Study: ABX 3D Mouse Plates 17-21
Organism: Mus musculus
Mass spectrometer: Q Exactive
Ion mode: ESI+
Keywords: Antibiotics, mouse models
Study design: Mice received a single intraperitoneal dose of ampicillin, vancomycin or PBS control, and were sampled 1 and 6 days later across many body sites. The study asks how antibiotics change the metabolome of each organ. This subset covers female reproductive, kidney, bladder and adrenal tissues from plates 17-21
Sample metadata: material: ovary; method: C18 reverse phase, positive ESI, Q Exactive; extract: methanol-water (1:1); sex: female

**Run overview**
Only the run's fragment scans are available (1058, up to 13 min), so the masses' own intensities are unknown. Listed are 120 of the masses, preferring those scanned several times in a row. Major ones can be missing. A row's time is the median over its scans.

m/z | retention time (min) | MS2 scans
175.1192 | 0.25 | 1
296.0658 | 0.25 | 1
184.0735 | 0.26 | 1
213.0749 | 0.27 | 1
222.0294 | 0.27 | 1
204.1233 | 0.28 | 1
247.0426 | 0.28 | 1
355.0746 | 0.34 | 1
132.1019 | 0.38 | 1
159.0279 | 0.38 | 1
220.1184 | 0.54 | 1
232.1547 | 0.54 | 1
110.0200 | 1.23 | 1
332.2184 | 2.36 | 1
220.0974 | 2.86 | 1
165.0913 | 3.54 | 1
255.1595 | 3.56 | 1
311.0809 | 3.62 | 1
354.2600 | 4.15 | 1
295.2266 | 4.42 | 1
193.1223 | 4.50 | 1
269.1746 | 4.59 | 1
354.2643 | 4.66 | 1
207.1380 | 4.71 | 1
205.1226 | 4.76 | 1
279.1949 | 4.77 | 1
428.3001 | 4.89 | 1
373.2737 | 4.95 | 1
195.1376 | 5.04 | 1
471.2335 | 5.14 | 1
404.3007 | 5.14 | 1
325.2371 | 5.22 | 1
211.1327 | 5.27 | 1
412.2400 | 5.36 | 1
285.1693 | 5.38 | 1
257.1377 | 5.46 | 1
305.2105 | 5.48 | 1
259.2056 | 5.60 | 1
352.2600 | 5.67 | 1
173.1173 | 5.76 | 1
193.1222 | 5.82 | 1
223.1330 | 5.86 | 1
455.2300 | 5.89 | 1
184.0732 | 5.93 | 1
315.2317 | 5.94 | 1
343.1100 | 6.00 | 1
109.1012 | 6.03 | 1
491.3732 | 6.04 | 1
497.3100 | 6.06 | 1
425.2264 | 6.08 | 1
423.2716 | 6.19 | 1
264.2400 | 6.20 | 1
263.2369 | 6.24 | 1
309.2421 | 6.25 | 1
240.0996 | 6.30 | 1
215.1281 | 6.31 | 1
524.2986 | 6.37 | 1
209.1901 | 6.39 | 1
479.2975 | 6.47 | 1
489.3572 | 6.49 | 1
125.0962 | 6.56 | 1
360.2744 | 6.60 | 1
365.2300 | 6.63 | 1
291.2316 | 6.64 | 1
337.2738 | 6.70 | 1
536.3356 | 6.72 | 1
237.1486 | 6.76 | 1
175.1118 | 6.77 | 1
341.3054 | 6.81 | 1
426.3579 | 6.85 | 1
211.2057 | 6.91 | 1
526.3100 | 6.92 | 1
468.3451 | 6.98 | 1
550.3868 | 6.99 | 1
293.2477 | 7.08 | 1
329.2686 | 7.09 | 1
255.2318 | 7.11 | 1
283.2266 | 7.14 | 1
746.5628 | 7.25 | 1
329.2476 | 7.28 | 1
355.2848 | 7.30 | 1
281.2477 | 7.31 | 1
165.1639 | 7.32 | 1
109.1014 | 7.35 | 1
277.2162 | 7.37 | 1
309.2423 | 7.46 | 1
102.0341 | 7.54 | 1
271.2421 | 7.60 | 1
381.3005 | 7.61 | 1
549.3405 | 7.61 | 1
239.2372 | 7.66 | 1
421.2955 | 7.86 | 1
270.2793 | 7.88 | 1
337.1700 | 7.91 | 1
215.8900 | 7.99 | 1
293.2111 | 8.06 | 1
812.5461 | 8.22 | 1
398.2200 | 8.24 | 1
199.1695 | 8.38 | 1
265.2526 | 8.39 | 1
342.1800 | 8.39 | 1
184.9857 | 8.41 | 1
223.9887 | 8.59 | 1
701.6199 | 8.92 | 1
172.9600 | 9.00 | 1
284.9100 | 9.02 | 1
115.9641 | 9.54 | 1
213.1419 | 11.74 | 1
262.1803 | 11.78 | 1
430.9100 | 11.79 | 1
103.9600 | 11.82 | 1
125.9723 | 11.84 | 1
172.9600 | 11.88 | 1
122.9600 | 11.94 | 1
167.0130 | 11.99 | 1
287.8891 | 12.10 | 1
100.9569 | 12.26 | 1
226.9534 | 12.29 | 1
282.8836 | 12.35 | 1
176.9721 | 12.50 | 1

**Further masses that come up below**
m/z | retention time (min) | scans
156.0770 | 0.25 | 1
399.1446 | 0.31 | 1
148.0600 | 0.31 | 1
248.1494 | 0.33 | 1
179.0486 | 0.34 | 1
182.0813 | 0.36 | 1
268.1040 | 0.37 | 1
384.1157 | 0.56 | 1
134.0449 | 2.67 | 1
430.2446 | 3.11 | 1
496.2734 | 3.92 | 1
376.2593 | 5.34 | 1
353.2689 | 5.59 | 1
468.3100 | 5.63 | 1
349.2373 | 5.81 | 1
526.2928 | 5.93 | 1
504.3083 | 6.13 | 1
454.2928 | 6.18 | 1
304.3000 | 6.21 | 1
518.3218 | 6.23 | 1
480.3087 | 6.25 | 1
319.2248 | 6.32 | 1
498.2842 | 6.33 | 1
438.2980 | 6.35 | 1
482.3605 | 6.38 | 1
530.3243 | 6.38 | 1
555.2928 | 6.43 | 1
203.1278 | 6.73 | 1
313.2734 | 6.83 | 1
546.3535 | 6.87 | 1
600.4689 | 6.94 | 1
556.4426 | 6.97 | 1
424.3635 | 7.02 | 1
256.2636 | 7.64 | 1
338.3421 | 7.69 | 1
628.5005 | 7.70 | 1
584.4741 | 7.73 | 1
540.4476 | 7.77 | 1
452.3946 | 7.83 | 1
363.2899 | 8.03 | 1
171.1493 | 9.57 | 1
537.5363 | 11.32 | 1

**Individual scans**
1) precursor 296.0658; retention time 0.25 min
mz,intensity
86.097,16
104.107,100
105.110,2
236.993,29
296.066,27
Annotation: [M+K]+ of C8H20NO6P, probably Glycero-3-phosphocholine, C[N+](C)(C)CCOP(=O)([O-])OCC(O)CO. Likely class: Glycerophospholipids.
Chance of each structure for C8H20NO6P [M+K]+:
- Glycero-3-phosphocholine, C[N+](C)(C)CCOP(=O)([O-])OCC(O)CO, p=0.87
- other, p=0.13
Peaks:
- m/z 86.097 C5H12N+
- m/z 104.107 C5H14NO+ choline
- m/z 236.993 C5H11KO6P+ (piece *CCOP(=O)([O-])OCC(O)CO)
- m/z 296.066 C8H20KNO6P+ precursor

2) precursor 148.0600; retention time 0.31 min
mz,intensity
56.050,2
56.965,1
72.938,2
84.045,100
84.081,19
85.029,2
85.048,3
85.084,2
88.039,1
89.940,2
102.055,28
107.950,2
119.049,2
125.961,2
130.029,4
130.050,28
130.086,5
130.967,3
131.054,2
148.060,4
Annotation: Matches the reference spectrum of glutamic acid. Formula C5H9NO4, ion [M+H]+, structure NC(CCC(=O)O)C(=O)O. Compound class: Organic acids and derivatives / Carboxylic acids and derivatives.
Peaks:
- m/z 56.050 C3H6N+ (loss of C2H4O4)
- m/z 84.045 C4H6NO+ (loss of CH2O2 + H2O)
- m/z 85.029 C4H5O2+ (loss of CH5NO2)
- m/z 102.055 C4H8NO2+ (loss of CH2O2)
- m/z 130.050 C5H8NO3+ (loss of H2O)
- m/z 148.060 C5H10NO4+ precursor

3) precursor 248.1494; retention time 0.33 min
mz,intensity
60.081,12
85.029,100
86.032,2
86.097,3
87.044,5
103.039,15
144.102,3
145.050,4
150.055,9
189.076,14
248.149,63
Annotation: Lipid CAR 4:0;O (C11H21NO5, [M+H]+), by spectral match. Belongs to acylcarnitine.
Peaks:
- m/z 60.081 C3H10N+ (loss of C8H12O5)
- m/z 85.029 C4H5O2+ (loss of C7H17NO3)
- m/z 103.039 C4H7O3+ (loss of C7H15NO2)
- m/z 144.102 C7H14NO2+ (loss of C4H8O3)
- m/z 189.076 C8H13O5+ (loss of C3H9N)
- m/z 248.149 C11H22NO5+ precursor

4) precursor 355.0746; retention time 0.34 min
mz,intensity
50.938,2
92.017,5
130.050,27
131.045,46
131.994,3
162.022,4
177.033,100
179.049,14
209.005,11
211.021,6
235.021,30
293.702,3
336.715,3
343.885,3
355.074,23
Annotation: [M+H]+ of C10H18N4O6S2; probably Cys-Gly disulfide, NC(CSSCC(N)C(=O)NCC(=O)O)C(=O)NCC(=O)O or a near isomer. Likely class: Carboxylic acids and derivatives.
Peaks:
- m/z 92.017 C2H6NOS+
- m/z 130.050 C5H8NO3+
- m/z 131.045 C4H7N2O3+
- m/z 177.033 C5H9N2O3S+ (loss of C5H10N2O3S)
- m/z 179.049 C5H11N2O3S+ (loss of C5H8N2O3S)
- m/z 209.005 C5H9N2O3S2+ (loss of C5H10N2O3)
- m/z 211.021 C5H11N2O3S2+ (loss of C5H8N2O3)
- m/z 235.021 C7H11N2O3S2+ (loss of C3H8N2O3)
- m/z 355.074 C10H19N4O6S2+ precursor

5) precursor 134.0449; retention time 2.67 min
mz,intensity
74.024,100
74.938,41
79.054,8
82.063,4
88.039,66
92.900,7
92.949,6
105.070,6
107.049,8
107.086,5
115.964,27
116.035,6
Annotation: [M+H]+ of C4H7NO4, probably Aspartic acid, NC(CC(=O)O)C(=O)O. Likely class: Carboxylic acids and derivatives.
Chance of each structure for C4H7NO4 [M+H]+:
- Aspartic acid, NC(CC(=O)O)C(=O)O, p=0.83
- other, p=0.17
Peaks:
- m/z 74.024 C2H4NO2+ (loss of C2H4O2)
- m/z 88.039 C3H6NO2+ (loss of CH2O2)
- m/z 116.035 C4H6NO3+ (loss of H2O)

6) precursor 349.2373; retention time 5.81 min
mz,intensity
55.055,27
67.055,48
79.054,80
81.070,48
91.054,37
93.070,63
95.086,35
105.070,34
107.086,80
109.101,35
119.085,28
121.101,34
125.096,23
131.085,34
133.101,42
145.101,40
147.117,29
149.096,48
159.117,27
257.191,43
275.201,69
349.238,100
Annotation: Tentatively the lipid MG 18:4;O (C21H34O5, [M+H-H2O]+).
Peaks:
- m/z 55.055 C4H7+
- m/z 67.055 C5H7+
- m/z 79.054 C6H7+
- m/z 81.070 C6H9+
- m/z 91.054 C7H7+
- m/z 93.070 C7H9+
- m/z 95.086 C7H11+
- m/z 105.070 C8H9+
- m/z 107.086 C8H11+
- m/z 109.101 C8H13+
- m/z 119.085 C9H11+
- m/z 121.101 C9H13+
- m/z 125.096 C8H13O+
- m/z 131.085 C10H11+
- m/z 133.101 C10H13+
- m/z 145.101 C11H13+
- m/z 147.117 C11H15+
- m/z 149.096 C10H13O+
- m/z 159.117 C12H15+ (loss of C9H18O4)
- m/z 257.191 C18H25O+ (loss of C3H8O3)
- m/z 275.201 C18H27O2+ (loss of C3H6O2)
- m/z 349.238 C21H33O4+ precursor

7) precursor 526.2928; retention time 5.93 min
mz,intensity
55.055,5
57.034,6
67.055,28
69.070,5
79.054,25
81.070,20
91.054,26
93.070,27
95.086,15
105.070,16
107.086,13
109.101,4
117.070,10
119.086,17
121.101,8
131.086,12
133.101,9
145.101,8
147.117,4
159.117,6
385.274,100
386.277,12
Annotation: Fragments are those of a lysophosphatidylethanolamine. Mass fits LPE 22:6, C27H44NO7P, as [M+H]+.
Peaks:
- m/z 55.055 C4H7+
- m/z 57.034 C3H5O+
- m/z 67.055 C5H7+
- m/z 69.070 C5H9+
- m/z 79.054 C6H7+
- m/z 81.070 C6H9+
- m/z 91.054 C7H7+
- m/z 93.070 C7H9+
- m/z 95.086 C7H11+
- m/z 105.070 C8H9+
- m/z 107.086 C8H11+
- m/z 109.101 C8H13+
- m/z 117.070 C9H9+
- m/z 119.086 C9H11+
- m/z 121.101 C9H13+
- m/z 131.086 C10H11+
- m/z 133.101 C10H13+
- m/z 145.101 C11H13+
- m/z 147.117 C11H15+
- m/z 159.117 C12H15+
- m/z 385.274 C25H37O3+ (loss of C2H8NO4P)

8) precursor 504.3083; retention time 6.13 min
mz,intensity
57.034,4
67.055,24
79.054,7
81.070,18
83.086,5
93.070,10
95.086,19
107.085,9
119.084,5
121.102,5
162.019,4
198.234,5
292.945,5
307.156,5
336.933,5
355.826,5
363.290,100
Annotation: lysophosphatidylethanolamine; LPE 20:3; C25H46NO7P; [M+H]+.
Peaks:
- m/z 57.034 C3H5O+
- m/z 67.055 C5H7+
- m/z 79.054 C6H7+
- m/z 81.070 C6H9+
- m/z 83.086 C6H11+
- m/z 93.070 C7H9+
- m/z 95.086 C7H11+
- m/z 107.085 C8H11+
- m/z 121.102 C9H13+
- m/z 363.290 C23H39O3+ (loss of C2H8NO4P)

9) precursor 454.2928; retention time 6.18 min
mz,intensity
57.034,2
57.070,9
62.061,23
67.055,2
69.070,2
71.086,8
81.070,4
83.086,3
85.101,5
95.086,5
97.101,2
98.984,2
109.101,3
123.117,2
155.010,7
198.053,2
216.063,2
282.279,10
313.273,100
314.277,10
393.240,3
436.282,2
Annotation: Fragments are those of a lysophosphatidylethanolamine. Mass fits LPE 16:0, C21H44NO7P, as [M+H]+. Branching and the place of the chain on the backbone are not determined.
Peaks:
- m/z 57.070 C4H9+
- m/z 62.061 C2H8NO+
- m/z 71.086 C5H11+
- m/z 85.101 C6H13+
- m/z 95.086 C7H11+
- m/z 155.010 C3H8O5P+
- m/z 282.279 C18H36NO+ (loss of C3H9O6P)
- m/z 313.273 C19H37O3+ (loss of C2H8NO4P)

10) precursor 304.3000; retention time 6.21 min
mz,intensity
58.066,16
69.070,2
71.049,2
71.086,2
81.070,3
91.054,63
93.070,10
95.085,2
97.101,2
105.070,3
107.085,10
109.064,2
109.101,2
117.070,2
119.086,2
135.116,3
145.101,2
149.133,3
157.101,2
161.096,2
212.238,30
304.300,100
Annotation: [M]+ of C21H38N: Benzododecinium, CCCCCCCCCCCC[N+](C)(C)Cc1ccccc1, or an isomer much like it. Likely class: Benzene and substituted derivatives.
Peaks:
- m/z 58.066 C3H8N+
- m/z 81.070 C6H9+
- m/z 91.054 C7H7+
- m/z 93.070 C7H9+
- m/z 105.070 C8H9+ (loss of C13H29N)
- m/z 107.085 C8H11+ (loss of C13H27N)
- m/z 135.116 C10H15+ (loss of C11H23N)
- m/z 149.133 C11H17+ (loss of C10H21N)
- m/z 212.238 C14H30N+ (loss of C7H8)
- m/z 304.300 C21H38N+ precursor

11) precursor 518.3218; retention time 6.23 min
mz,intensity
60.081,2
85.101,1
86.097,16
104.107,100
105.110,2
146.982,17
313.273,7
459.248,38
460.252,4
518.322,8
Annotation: Lipid LPC 16:0 (C24H50NO7P, [M+Na]+), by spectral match. Compound class: lysophosphatidylcholine.
Peaks:
- m/z 60.081 C3H10N+
- m/z 86.097 C5H12N+
- m/z 104.107 C5H14NO+
- m/z 146.982 C2H5NaO4P+
- m/z 313.273 C19H37O3+
- m/z 459.248 C21H41NaO7P+ (loss of C3H9N)
- m/z 518.322 C24H50NNaO7P+ precursor

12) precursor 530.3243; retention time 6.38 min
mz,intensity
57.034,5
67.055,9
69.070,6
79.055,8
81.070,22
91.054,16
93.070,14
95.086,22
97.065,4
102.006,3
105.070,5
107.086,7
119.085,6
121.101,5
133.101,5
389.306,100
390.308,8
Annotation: Fragments are those of a lysophosphatidylethanolamine. Mass fits LPE 22:4, C27H48NO7P, as [M+H]+. The chain is known only by its carbons and double bonds.
Peaks:
- m/z 57.034 C3H5O+
- m/z 67.055 C5H7+
- m/z 69.070 C5H9+
- m/z 79.055 C6H7+
- m/z 81.070 C6H9+
- m/z 91.054 C7H7+
- m/z 93.070 C7H9+
- m/z 95.086 C7H11+
- m/z 105.070 C8H9+
- m/z 107.086 C8H11+
- m/z 119.085 C9H11+
- m/z 121.101 C9H13+
- m/z 133.101 C10H13+
- m/z 389.306 C25H41O3+ (loss of C2H8NO4P)

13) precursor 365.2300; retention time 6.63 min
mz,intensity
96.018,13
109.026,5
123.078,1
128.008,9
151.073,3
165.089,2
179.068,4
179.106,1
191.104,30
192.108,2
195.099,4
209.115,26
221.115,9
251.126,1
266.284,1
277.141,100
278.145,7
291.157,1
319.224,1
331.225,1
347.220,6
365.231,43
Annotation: Tentatively the lipid FA 18:2;O3 methyl ester (C19H34O5, [M+Na]+). A better scan would help confirm this.
Peaks:
- m/z 109.026 C4H6NaO2+
- m/z 179.068 C8H12NaO3+ (loss of C11H22O2)
- m/z 191.104 C10H16NaO2+ (loss of C9H18O3)
- m/z 195.099 C9H16NaO3+ (loss of C10H18O2)
- m/z 209.115 C10H18NaO3+ (loss of C9H16O2)
- m/z 221.115 C11H18NaO3+ (loss of C8H16O2)
- m/z 277.141 C14H22NaO4+ (loss of C5H12O)
- m/z 347.220 C19H32NaO4+ (loss of H2O)
- m/z 365.231 C19H34NaO5+ precursor

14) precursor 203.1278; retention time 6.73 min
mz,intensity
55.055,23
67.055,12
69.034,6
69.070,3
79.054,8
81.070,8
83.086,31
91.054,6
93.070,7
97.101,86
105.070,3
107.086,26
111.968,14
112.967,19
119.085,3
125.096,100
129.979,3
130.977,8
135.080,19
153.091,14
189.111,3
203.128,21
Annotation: [M+H]+ of C10H18O4; best candidate, uncertain: COC(=O)CCCCCCCC(=O)O.
Chance of each structure for C10H18O4 [M+H]+:
- COC(=O)CCCCCCCC(=O)O, p=0.64
- Sebacic acid, O=C(O)CCCCCCCCC(=O)O, p=0.09
- other, p=0.27
Peaks:
- m/z 55.055 C4H7+ (loss of C6H12O4)
- m/z 67.055 C5H7+ (loss of C5H12O4)
- m/z 69.034 C4H5O+ (loss of C6H14O3)
- m/z 79.054 C6H7+
- m/z 81.070 C6H9+ (loss of C4H10O4)
- m/z 83.086 C6H11+ (loss of C4H8O4)
- m/z 91.054 C7H7+
- m/z 93.070 C7H9+
- m/z 97.101 C7H13+ (loss of C3H6O4)
- m/z 107.086 C8H11+
- m/z 125.096 C8H13O+ (loss of C2H6O3)
- m/z 135.080 C9H11O+
- m/z 153.091 C9H13O2+
- m/z 203.128 C10H19O4+ precursor

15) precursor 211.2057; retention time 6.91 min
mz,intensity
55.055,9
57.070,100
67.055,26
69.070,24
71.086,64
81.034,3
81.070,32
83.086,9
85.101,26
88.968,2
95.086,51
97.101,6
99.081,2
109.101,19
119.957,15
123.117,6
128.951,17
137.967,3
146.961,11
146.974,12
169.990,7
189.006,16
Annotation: [M+H-H2O]+ of C14H28O2; a weak lead is Myristic acid, CCCCCCCCCCCCCC(=O)O or something close to it.
Peaks:
- m/z 55.055 C4H7+ (loss of C10H20O)
- m/z 57.070 C4H9+ (loss of C10H18O)
- m/z 67.055 C5H7+ (loss of C9H20O)
- m/z 69.070 C5H9+ (loss of C9H18O)
- m/z 71.086 C5H11+ (loss of C9H16O)
- m/z 81.070 C6H9+ (loss of C8H18O)
- m/z 83.086 C6H11+ (loss of C8H16O)
- m/z 85.101 C6H13+ (loss of C8H14O)
- m/z 95.086 C7H11+ (loss of C7H16O)
- m/z 97.101 C7H13+ (loss of C7H14O)
- m/z 109.101 C8H13+ (loss of C6H14O)
- m/z 123.117 C9H15+ (loss of C5H12O)

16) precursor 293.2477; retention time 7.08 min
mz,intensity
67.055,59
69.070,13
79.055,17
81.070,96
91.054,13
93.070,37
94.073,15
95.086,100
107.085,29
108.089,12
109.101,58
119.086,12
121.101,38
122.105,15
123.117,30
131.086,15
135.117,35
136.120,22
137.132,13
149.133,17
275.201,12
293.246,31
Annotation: Tentatively the lipid FA 18:3 methyl ester (C19H32O2, [M+H]+).
Peaks:
- m/z 67.055 C5H7+
- m/z 69.070 C5H9+
- m/z 79.055 C6H7+
- m/z 81.070 C6H9+
- m/z 91.054 C7H7+
- m/z 93.070 C7H9+
- m/z 95.086 C7H11+ (loss of C12H22O2)
- m/z 107.085 C8H11+ (loss of C11H22O2)
- m/z 109.101 C8H13+ (loss of C11H20O2)
- m/z 119.086 C9H11+ (loss of C10H22O2)
- m/z 121.101 C9H13+ (loss of C10H20O2)
- m/z 123.117 C9H15+ (loss of C10H18O2)
- m/z 131.086 C10H11+
- m/z 135.117 C10H15+ (loss of C9H18O2)
- m/z 137.132 C10H17+ (loss of C9H16O2)
- m/z 149.133 C11H17+ (loss of C8H16O2)
- m/z 293.246 C19H33O2+ precursor

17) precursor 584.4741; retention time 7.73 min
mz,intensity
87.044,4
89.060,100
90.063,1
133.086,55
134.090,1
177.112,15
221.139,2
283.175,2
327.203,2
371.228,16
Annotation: [M+NH4]+ of C30H62O9; a weak lead is CCCCCCCCCCCCCCOCCOCCOCCOCCOCCOCCOCCOCCO or something close to it. Likely class: Organooxygen compounds.
Peaks:
- m/z 89.060 C4H9O2+
- m/z 133.086 C6H13O3+
- m/z 177.112 C8H17O4+
- m/z 371.228 C16H35O9+

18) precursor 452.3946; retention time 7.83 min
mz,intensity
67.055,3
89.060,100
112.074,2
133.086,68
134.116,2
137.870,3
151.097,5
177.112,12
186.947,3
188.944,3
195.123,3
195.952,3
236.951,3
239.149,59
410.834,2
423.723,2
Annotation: [M+NH4]+ of C24H50O6; probably CCCCCCCCCCCCCCOCCOCCOCCOCCOCCO or a near isomer. Likely class: Organooxygen compounds.
Peaks:
- m/z 151.097 C6H15O4+
- m/z 239.149 C10H23O6+

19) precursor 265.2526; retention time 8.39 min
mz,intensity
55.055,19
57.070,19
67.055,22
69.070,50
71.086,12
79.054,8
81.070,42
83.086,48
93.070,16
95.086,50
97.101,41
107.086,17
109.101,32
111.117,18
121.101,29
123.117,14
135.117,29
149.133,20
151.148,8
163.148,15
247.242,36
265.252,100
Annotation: [M+H-H2O]+ of FA 18:1, C18H34O2; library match, given at the level the spectrum supports. Double-bond position and branching are not determined.
Peaks:
- m/z 55.055 C4H7+
- m/z 57.070 C4H9+
- m/z 67.055 C5H7+ (loss of C13H26O)
- m/z 69.070 C5H9+ (loss of C13H24O)
- m/z 71.086 C5H11+ (loss of C13H22O)
- m/z 79.054 C6H7+ (loss of C12H26O)
- m/z 81.070 C6H9+ (loss of C12H24O)
- m/z 83.086 C6H11+ (loss of C12H22O)
- m/z 93.070 C7H9+ (loss of C11H24O)
- m/z 95.086 C7H11+ (loss of C11H22O)
- m/z 97.101 C7H13+ (loss of C11H20O)
- m/z 107.086 C8H11+ (loss of C10H22O)
- m/z 109.101 C8H13+ (loss of C10H20O)
- m/z 111.117 C8H15+ (loss of C10H18O)
- m/z 121.101 C9H13+ (loss of C9H20O)
- m/z 123.117 C9H15+ (loss of C9H18O)
- m/z 135.117 C10H15+ (loss of C8H18O)
- m/z 149.133 C11H17+ (loss of C7H16O)
- m/z 151.148 C11H19+ (loss of C7H14O)
- m/z 163.148 C12H19+ (loss of C6H14O)
- m/z 247.242 C18H31+ (loss of H2O)
- m/z 265.252 C18H33O+ precursor

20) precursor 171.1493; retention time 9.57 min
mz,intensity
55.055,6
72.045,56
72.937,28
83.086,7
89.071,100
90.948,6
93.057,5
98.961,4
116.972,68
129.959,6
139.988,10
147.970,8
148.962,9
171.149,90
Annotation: [M+H]+ of C9H18N2O; best candidate, uncertain: 3-Cyclohexyl-1,1-dimethylurea, CN(C)C(=O)NC1CCCCC1.
Chance of each structure for C9H18N2O [M+H]+:
- 3-Cyclohexyl-1,1-dimethylurea, CN(C)C(=O)NC1CCCCC1, p=0.58
- other, p=0.42
Peaks:
- m/z 55.055 C4H7+ (loss of C5H12N2O)
- m/z 72.045 C3H6NO+ (loss of C6H13N)
- m/z 83.086 C6H11+ (loss of C3H8N2O)
- m/z 89.071 C3H9N2O+ (loss of C6H10)
- m/z 171.149 C9H19N2O+ precursor

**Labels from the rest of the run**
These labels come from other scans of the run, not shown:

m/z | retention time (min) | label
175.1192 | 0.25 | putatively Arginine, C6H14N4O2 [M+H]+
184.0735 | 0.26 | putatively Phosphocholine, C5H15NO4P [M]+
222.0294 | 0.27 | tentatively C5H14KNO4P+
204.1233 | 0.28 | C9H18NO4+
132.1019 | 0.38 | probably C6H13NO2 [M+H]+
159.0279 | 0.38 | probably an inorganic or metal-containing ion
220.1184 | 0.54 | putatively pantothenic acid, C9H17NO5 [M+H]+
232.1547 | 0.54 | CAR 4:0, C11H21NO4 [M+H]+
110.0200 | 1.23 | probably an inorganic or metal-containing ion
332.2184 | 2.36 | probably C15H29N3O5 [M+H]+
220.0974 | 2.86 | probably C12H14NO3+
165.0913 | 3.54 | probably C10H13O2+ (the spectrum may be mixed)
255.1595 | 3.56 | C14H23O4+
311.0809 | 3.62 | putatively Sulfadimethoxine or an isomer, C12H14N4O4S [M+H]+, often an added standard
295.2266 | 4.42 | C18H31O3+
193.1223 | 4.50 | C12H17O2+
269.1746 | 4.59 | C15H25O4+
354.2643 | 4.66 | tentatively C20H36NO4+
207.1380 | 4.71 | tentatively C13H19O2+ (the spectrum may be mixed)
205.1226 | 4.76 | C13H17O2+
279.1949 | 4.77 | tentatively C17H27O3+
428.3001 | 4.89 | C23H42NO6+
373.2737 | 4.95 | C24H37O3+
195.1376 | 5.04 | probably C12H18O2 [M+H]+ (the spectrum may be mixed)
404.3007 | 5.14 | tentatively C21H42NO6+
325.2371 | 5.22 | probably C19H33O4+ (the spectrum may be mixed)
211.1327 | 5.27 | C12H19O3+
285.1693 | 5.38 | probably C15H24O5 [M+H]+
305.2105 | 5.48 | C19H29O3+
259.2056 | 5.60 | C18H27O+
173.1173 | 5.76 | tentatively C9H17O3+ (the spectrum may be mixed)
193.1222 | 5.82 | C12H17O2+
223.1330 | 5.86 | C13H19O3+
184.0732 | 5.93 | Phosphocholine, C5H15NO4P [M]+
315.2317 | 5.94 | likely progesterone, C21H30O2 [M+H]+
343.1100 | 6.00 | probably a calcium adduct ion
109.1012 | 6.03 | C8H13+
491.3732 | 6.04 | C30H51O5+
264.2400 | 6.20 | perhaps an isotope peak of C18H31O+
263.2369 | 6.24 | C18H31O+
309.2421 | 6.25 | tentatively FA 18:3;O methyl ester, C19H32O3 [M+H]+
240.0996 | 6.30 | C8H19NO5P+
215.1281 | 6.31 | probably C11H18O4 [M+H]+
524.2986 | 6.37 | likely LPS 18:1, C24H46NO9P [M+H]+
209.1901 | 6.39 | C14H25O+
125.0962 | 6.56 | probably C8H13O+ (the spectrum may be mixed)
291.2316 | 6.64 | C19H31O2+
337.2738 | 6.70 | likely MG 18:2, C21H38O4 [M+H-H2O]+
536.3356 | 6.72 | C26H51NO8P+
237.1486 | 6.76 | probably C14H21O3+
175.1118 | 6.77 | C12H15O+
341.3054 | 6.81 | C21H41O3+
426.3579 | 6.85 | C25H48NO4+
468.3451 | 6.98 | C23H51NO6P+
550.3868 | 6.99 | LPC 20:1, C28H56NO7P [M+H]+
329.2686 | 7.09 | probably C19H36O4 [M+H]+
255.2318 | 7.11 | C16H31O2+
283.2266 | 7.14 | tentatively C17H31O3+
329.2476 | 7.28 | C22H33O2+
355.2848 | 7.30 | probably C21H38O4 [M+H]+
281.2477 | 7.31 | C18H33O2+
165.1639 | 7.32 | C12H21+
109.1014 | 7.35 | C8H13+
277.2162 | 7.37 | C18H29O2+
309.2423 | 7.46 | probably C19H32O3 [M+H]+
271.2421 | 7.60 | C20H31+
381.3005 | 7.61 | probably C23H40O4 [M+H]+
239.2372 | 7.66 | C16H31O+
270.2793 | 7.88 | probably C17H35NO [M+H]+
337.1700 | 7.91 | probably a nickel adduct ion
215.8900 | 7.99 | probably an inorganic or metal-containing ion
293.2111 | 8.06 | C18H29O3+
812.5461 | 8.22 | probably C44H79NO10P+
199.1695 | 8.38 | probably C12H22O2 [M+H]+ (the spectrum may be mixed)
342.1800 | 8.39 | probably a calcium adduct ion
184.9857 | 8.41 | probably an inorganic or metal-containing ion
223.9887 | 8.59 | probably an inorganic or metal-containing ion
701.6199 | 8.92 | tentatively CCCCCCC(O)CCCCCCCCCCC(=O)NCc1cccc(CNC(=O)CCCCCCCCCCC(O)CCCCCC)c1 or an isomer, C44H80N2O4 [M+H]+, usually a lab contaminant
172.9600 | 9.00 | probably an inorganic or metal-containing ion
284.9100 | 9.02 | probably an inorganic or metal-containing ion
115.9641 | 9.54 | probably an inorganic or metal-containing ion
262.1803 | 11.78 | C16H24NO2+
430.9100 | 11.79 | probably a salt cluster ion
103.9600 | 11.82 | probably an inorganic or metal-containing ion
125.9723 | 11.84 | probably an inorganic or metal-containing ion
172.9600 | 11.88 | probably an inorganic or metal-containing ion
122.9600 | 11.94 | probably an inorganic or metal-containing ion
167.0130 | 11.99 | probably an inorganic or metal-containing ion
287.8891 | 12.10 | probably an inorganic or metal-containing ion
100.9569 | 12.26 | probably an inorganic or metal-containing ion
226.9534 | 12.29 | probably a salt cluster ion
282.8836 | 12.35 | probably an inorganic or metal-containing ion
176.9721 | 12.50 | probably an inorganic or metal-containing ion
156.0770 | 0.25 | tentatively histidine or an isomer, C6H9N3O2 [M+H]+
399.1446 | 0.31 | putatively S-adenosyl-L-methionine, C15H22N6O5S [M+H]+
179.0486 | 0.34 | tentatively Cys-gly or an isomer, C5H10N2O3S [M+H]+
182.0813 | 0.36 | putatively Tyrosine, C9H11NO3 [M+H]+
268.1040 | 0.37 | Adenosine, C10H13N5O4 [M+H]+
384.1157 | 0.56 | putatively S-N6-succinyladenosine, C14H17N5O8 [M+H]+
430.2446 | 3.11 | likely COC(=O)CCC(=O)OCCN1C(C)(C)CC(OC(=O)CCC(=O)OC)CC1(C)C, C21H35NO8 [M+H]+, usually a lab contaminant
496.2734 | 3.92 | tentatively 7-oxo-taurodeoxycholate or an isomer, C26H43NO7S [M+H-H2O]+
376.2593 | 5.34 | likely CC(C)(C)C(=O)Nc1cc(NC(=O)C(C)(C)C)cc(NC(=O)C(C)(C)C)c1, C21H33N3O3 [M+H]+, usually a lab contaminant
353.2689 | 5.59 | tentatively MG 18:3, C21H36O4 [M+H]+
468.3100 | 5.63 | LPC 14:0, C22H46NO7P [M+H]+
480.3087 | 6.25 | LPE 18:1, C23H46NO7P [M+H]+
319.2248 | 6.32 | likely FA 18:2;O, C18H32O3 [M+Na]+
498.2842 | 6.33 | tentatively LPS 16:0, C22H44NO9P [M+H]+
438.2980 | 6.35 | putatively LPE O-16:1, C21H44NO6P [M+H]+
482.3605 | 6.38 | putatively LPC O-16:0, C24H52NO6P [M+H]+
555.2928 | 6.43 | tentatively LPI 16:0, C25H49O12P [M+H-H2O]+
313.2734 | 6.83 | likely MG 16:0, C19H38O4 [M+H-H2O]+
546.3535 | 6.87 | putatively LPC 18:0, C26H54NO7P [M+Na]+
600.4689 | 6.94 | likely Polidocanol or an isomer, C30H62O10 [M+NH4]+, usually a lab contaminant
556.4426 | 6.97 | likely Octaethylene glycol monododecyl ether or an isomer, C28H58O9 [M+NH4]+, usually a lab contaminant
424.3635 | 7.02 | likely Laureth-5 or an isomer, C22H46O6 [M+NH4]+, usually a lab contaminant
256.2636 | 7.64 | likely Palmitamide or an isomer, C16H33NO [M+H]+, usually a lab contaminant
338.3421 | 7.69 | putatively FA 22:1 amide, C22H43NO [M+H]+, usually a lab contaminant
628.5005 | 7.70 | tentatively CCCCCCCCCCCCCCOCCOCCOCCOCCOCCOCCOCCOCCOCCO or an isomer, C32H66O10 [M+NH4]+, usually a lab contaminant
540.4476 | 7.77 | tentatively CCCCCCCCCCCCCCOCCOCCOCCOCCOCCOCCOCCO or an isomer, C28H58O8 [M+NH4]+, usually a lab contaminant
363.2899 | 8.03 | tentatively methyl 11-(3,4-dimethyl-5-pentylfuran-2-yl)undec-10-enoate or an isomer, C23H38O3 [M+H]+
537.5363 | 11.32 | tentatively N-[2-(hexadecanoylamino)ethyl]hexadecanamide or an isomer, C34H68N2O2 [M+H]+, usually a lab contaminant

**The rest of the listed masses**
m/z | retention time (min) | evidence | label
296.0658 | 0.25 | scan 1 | likely Glycero-3-phosphocholine, C8H20NO6P [M+K]+
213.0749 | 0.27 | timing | probably [M+K]+ of the molecule that gives 175.1192 (putatively Arginine)
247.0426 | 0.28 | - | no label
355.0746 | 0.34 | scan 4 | likely Cys-Gly disulfide or an isomer, C10H18N4O6S2 [M+H]+
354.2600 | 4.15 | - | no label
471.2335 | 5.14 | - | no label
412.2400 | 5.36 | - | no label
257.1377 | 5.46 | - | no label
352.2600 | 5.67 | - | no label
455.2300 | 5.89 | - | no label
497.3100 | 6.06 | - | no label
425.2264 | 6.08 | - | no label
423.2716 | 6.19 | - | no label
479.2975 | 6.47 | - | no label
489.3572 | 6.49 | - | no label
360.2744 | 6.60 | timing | probably [M+NH4]+ of the molecule that gives 365.2300 (tentatively FA 18:2;O3 methyl ester)
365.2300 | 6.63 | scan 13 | tentatively FA 18:2;O3 methyl ester, C19H34O5 [M+Na]+
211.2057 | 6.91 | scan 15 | tentatively Myristic acid or an isomer, C14H28O2 [M+H-H2O]+
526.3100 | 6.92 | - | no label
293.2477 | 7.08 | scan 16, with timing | tentatively FA 18:3 methyl ester, C19H32O2 [M+H]+, though it may just be [M+H-2H2O]+ of the molecule that gives 329.2686 (C19H36O4)
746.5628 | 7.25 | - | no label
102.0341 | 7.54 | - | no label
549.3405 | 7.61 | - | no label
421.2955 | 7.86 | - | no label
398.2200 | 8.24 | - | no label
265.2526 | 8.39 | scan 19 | putatively FA 18:1, C18H34O2 [M+H-H2O]+
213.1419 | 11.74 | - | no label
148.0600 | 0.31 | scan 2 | putatively glutamic acid, C5H9NO4 [M+H]+
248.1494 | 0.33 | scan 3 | putatively CAR 4:0;O, C11H21NO5 [M+H]+
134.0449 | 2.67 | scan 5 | likely Aspartic acid, C4H7NO4 [M+H]+
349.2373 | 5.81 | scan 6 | tentatively MG 18:4;O, C21H34O5 [M+H-H2O]+
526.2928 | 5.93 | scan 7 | LPE 22:6, C27H44NO7P [M+H]+
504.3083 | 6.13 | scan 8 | LPE 20:3, C25H46NO7P [M+H]+
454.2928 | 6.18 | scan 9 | LPE 16:0, C21H44NO7P [M+H]+
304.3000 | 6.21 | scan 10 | Benzododecinium or an isomer, C21H38N [M]+, usually a lab contaminant
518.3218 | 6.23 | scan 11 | putatively LPC 16:0, C24H50NO7P [M+Na]+
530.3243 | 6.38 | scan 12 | LPE 22:4, C27H48NO7P [M+H]+
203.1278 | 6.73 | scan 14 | tentatively COC(=O)CCCCCCCC(=O)O, C10H18O4 [M+H]+
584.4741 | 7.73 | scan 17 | tentatively CCCCCCCCCCCCCCOCCOCCOCCOCCOCCOCCOCCOCCO or an isomer, C30H62O9 [M+NH4]+, usually a lab contaminant
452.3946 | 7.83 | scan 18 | likely CCCCCCCCCCCCCCOCCOCCOCCOCCOCCO or an isomer, C24H50O6 [M+NH4]+, usually a lab contaminant
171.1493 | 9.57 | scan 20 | tentatively 3-Cyclohexyl-1,1-dimethylurea, C9H18N2O [M+H]+

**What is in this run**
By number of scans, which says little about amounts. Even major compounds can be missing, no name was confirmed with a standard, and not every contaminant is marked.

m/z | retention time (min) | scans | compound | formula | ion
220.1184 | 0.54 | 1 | putatively pantothenic acid | C9H17NO5 | [M+H]+
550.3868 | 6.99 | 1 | LPC 20:1 | C28H56NO7P | [M+H]+
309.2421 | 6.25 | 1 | tentatively FA 18:3;O methyl ester | C19H32O3 | [M+H]+
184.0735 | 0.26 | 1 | putatively Phosphocholine | C5H15NO4P | [M]+
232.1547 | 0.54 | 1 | CAR 4:0 | C11H21NO4 | [M+H]+
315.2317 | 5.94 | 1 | likely progesterone | C21H30O2 | [M+H]+
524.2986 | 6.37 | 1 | likely LPS 18:1 | C24H46NO9P | [M+H]+
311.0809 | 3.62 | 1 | putatively Sulfadimethoxine or an isomer, often an added standard | C12H14N4O4S | [M+H]+
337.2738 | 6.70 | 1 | likely MG 18:2 | C21H38O4 | [M+H-H2O]+
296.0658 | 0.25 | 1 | likely Glycero-3-phosphocholine | C8H20NO6P | [M+K]+
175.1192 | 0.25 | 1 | putatively Arginine | C6H14N4O2 | [M+H]+
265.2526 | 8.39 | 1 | putatively FA 18:1 | C18H34O2 | [M+H-H2O]+
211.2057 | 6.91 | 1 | tentatively Myristic acid or an isomer | C14H28O2 | [M+H-H2O]+
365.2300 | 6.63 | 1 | tentatively FA 18:2;O3 methyl ester | C19H34O5 | [M+Na]+
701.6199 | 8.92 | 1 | tentatively CCCCCCC(O)CCCCCCCCCCC(=O)NCc1cccc(CNC(=O)CCCCCCCCCCC(O)CCCCCC)c1 or an isomer, usually a lab contaminant | C44H80N2O4 | [M+H]+
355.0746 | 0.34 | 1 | likely Cys-Gly disulfide or an isomer | C10H18N4O6S2 | [M+H]+
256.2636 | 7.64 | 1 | likely Palmitamide or an isomer, usually a lab contaminant | C16H33NO | [M+H]+
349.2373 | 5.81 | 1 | tentatively MG 18:4;O | C21H34O5 | [M+H-H2O]+
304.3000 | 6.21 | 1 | Benzododecinium or an isomer, usually a lab contaminant | C21H38N | [M]+
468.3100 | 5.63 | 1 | LPC 14:0 | C22H46NO7P | [M+H]+
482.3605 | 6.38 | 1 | putatively LPC O-16:0 | C24H52NO6P | [M+H]+
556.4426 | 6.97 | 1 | likely Octaethylene glycol monododecyl ether or an isomer, usually a lab contaminant | C28H58O9 | [M+NH4]+
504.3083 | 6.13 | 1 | LPE 20:3 | C25H46NO7P | [M+H]+
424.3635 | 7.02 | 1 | likely Laureth-5 or an isomer, usually a lab contaminant | C22H46O6 | [M+NH4]+
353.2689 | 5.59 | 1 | tentatively MG 18:3 | C21H36O4 | [M+H]+
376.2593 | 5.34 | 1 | likely CC(C)(C)C(=O)Nc1cc(NC(=O)C(C)(C)C)cc(NC(=O)C(C)(C)C)c1, usually a lab contaminant | C21H33N3O3 | [M+H]+
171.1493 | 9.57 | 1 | tentatively 3-Cyclohexyl-1,1-dimethylurea | C9H18N2O | [M+H]+
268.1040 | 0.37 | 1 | Adenosine | C10H13N5O4 | [M+H]+
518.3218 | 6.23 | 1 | putatively LPC 16:0 | C24H50NO7P | [M+Na]+
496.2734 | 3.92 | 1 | tentatively 7-oxo-taurodeoxycholate or an isomer | C26H43NO7S | [M+H-H2O]+
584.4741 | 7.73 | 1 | tentatively CCCCCCCCCCCCCCOCCOCCOCCOCCOCCOCCOCCOCCO or an isomer, usually a lab contaminant | C30H62O9 | [M+NH4]+
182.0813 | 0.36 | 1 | putatively Tyrosine | C9H11NO3 | [M+H]+
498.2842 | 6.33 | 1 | tentatively LPS 16:0 | C22H44NO9P | [M+H]+
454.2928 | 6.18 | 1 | LPE 16:0 | C21H44NO7P | [M+H]+
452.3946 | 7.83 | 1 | likely CCCCCCCCCCCCCCOCCOCCOCCOCCOCCO or an isomer, usually a lab contaminant | C24H50O6 | [M+NH4]+
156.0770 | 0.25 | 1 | tentatively histidine or an isomer | C6H9N3O2 | [M+H]+
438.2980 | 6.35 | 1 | putatively LPE O-16:1 | C21H44NO6P | [M+H]+
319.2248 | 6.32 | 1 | likely FA 18:2;O | C18H32O3 | [M+Na]+
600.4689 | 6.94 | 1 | likely Polidocanol or an isomer, usually a lab contaminant | C30H62O10 | [M+NH4]+
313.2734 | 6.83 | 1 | likely MG 16:0 | C19H38O4 | [M+H-H2O]+
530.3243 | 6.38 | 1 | LPE 22:4 | C27H48NO7P | [M+H]+
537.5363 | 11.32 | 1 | tentatively N-[2-(hexadecanoylamino)ethyl]hexadecanamide or an isomer, usually a lab contaminant | C34H68N2O2 | [M+H]+
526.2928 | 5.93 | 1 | LPE 22:6 | C27H44NO7P | [M+H]+
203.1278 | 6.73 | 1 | tentatively COC(=O)CCCCCCCC(=O)O | C10H18O4 | [M+H]+
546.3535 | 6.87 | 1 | putatively LPC 18:0 | C26H54NO7P | [M+Na]+
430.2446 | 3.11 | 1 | likely COC(=O)CCC(=O)OCCN1C(C)(C)CC(OC(=O)CCC(=O)OC)CC1(C)C, usually a lab contaminant | C21H35NO8 | [M+H]+
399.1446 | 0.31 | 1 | putatively S-adenosyl-L-methionine | C15H22N6O5S | [M+H]+
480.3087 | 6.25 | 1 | LPE 18:1 | C23H46NO7P | [M+H]+
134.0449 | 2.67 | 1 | likely Aspartic acid | C4H7NO4 | [M+H]+
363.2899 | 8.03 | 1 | tentatively methyl 11-(3,4-dimethyl-5-pentylfuran-2-yl)undec-10-enoate or an isomer | C23H38O3 | [M+H]+
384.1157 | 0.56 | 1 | putatively S-N6-succinyladenosine | C14H17N5O8 | [M+H]+
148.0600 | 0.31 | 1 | putatively glutamic acid | C5H9NO4 | [M+H]+
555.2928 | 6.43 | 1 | tentatively LPI 16:0 | C25H49O12P | [M+H-H2O]+
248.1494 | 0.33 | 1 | putatively CAR 4:0;O | C11H21NO5 | [M+H]+
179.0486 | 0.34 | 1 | tentatively Cys-gly or an isomer | C5H10N2O3S | [M+H]+
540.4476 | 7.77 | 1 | tentatively CCCCCCCCCCCCCCOCCOCCOCCOCCOCCOCCOCCO or an isomer, usually a lab contaminant | C28H58O8 | [M+NH4]+
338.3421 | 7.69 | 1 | putatively FA 22:1 amide, usually a lab contaminant | C22H43NO | [M+H]+
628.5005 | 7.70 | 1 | tentatively CCCCCCCCCCCCCCOCCOCCOCCOCCOCCOCCOCCOCCOCCO or an isomer, usually a lab contaminant | C32H66O10 | [M+NH4]+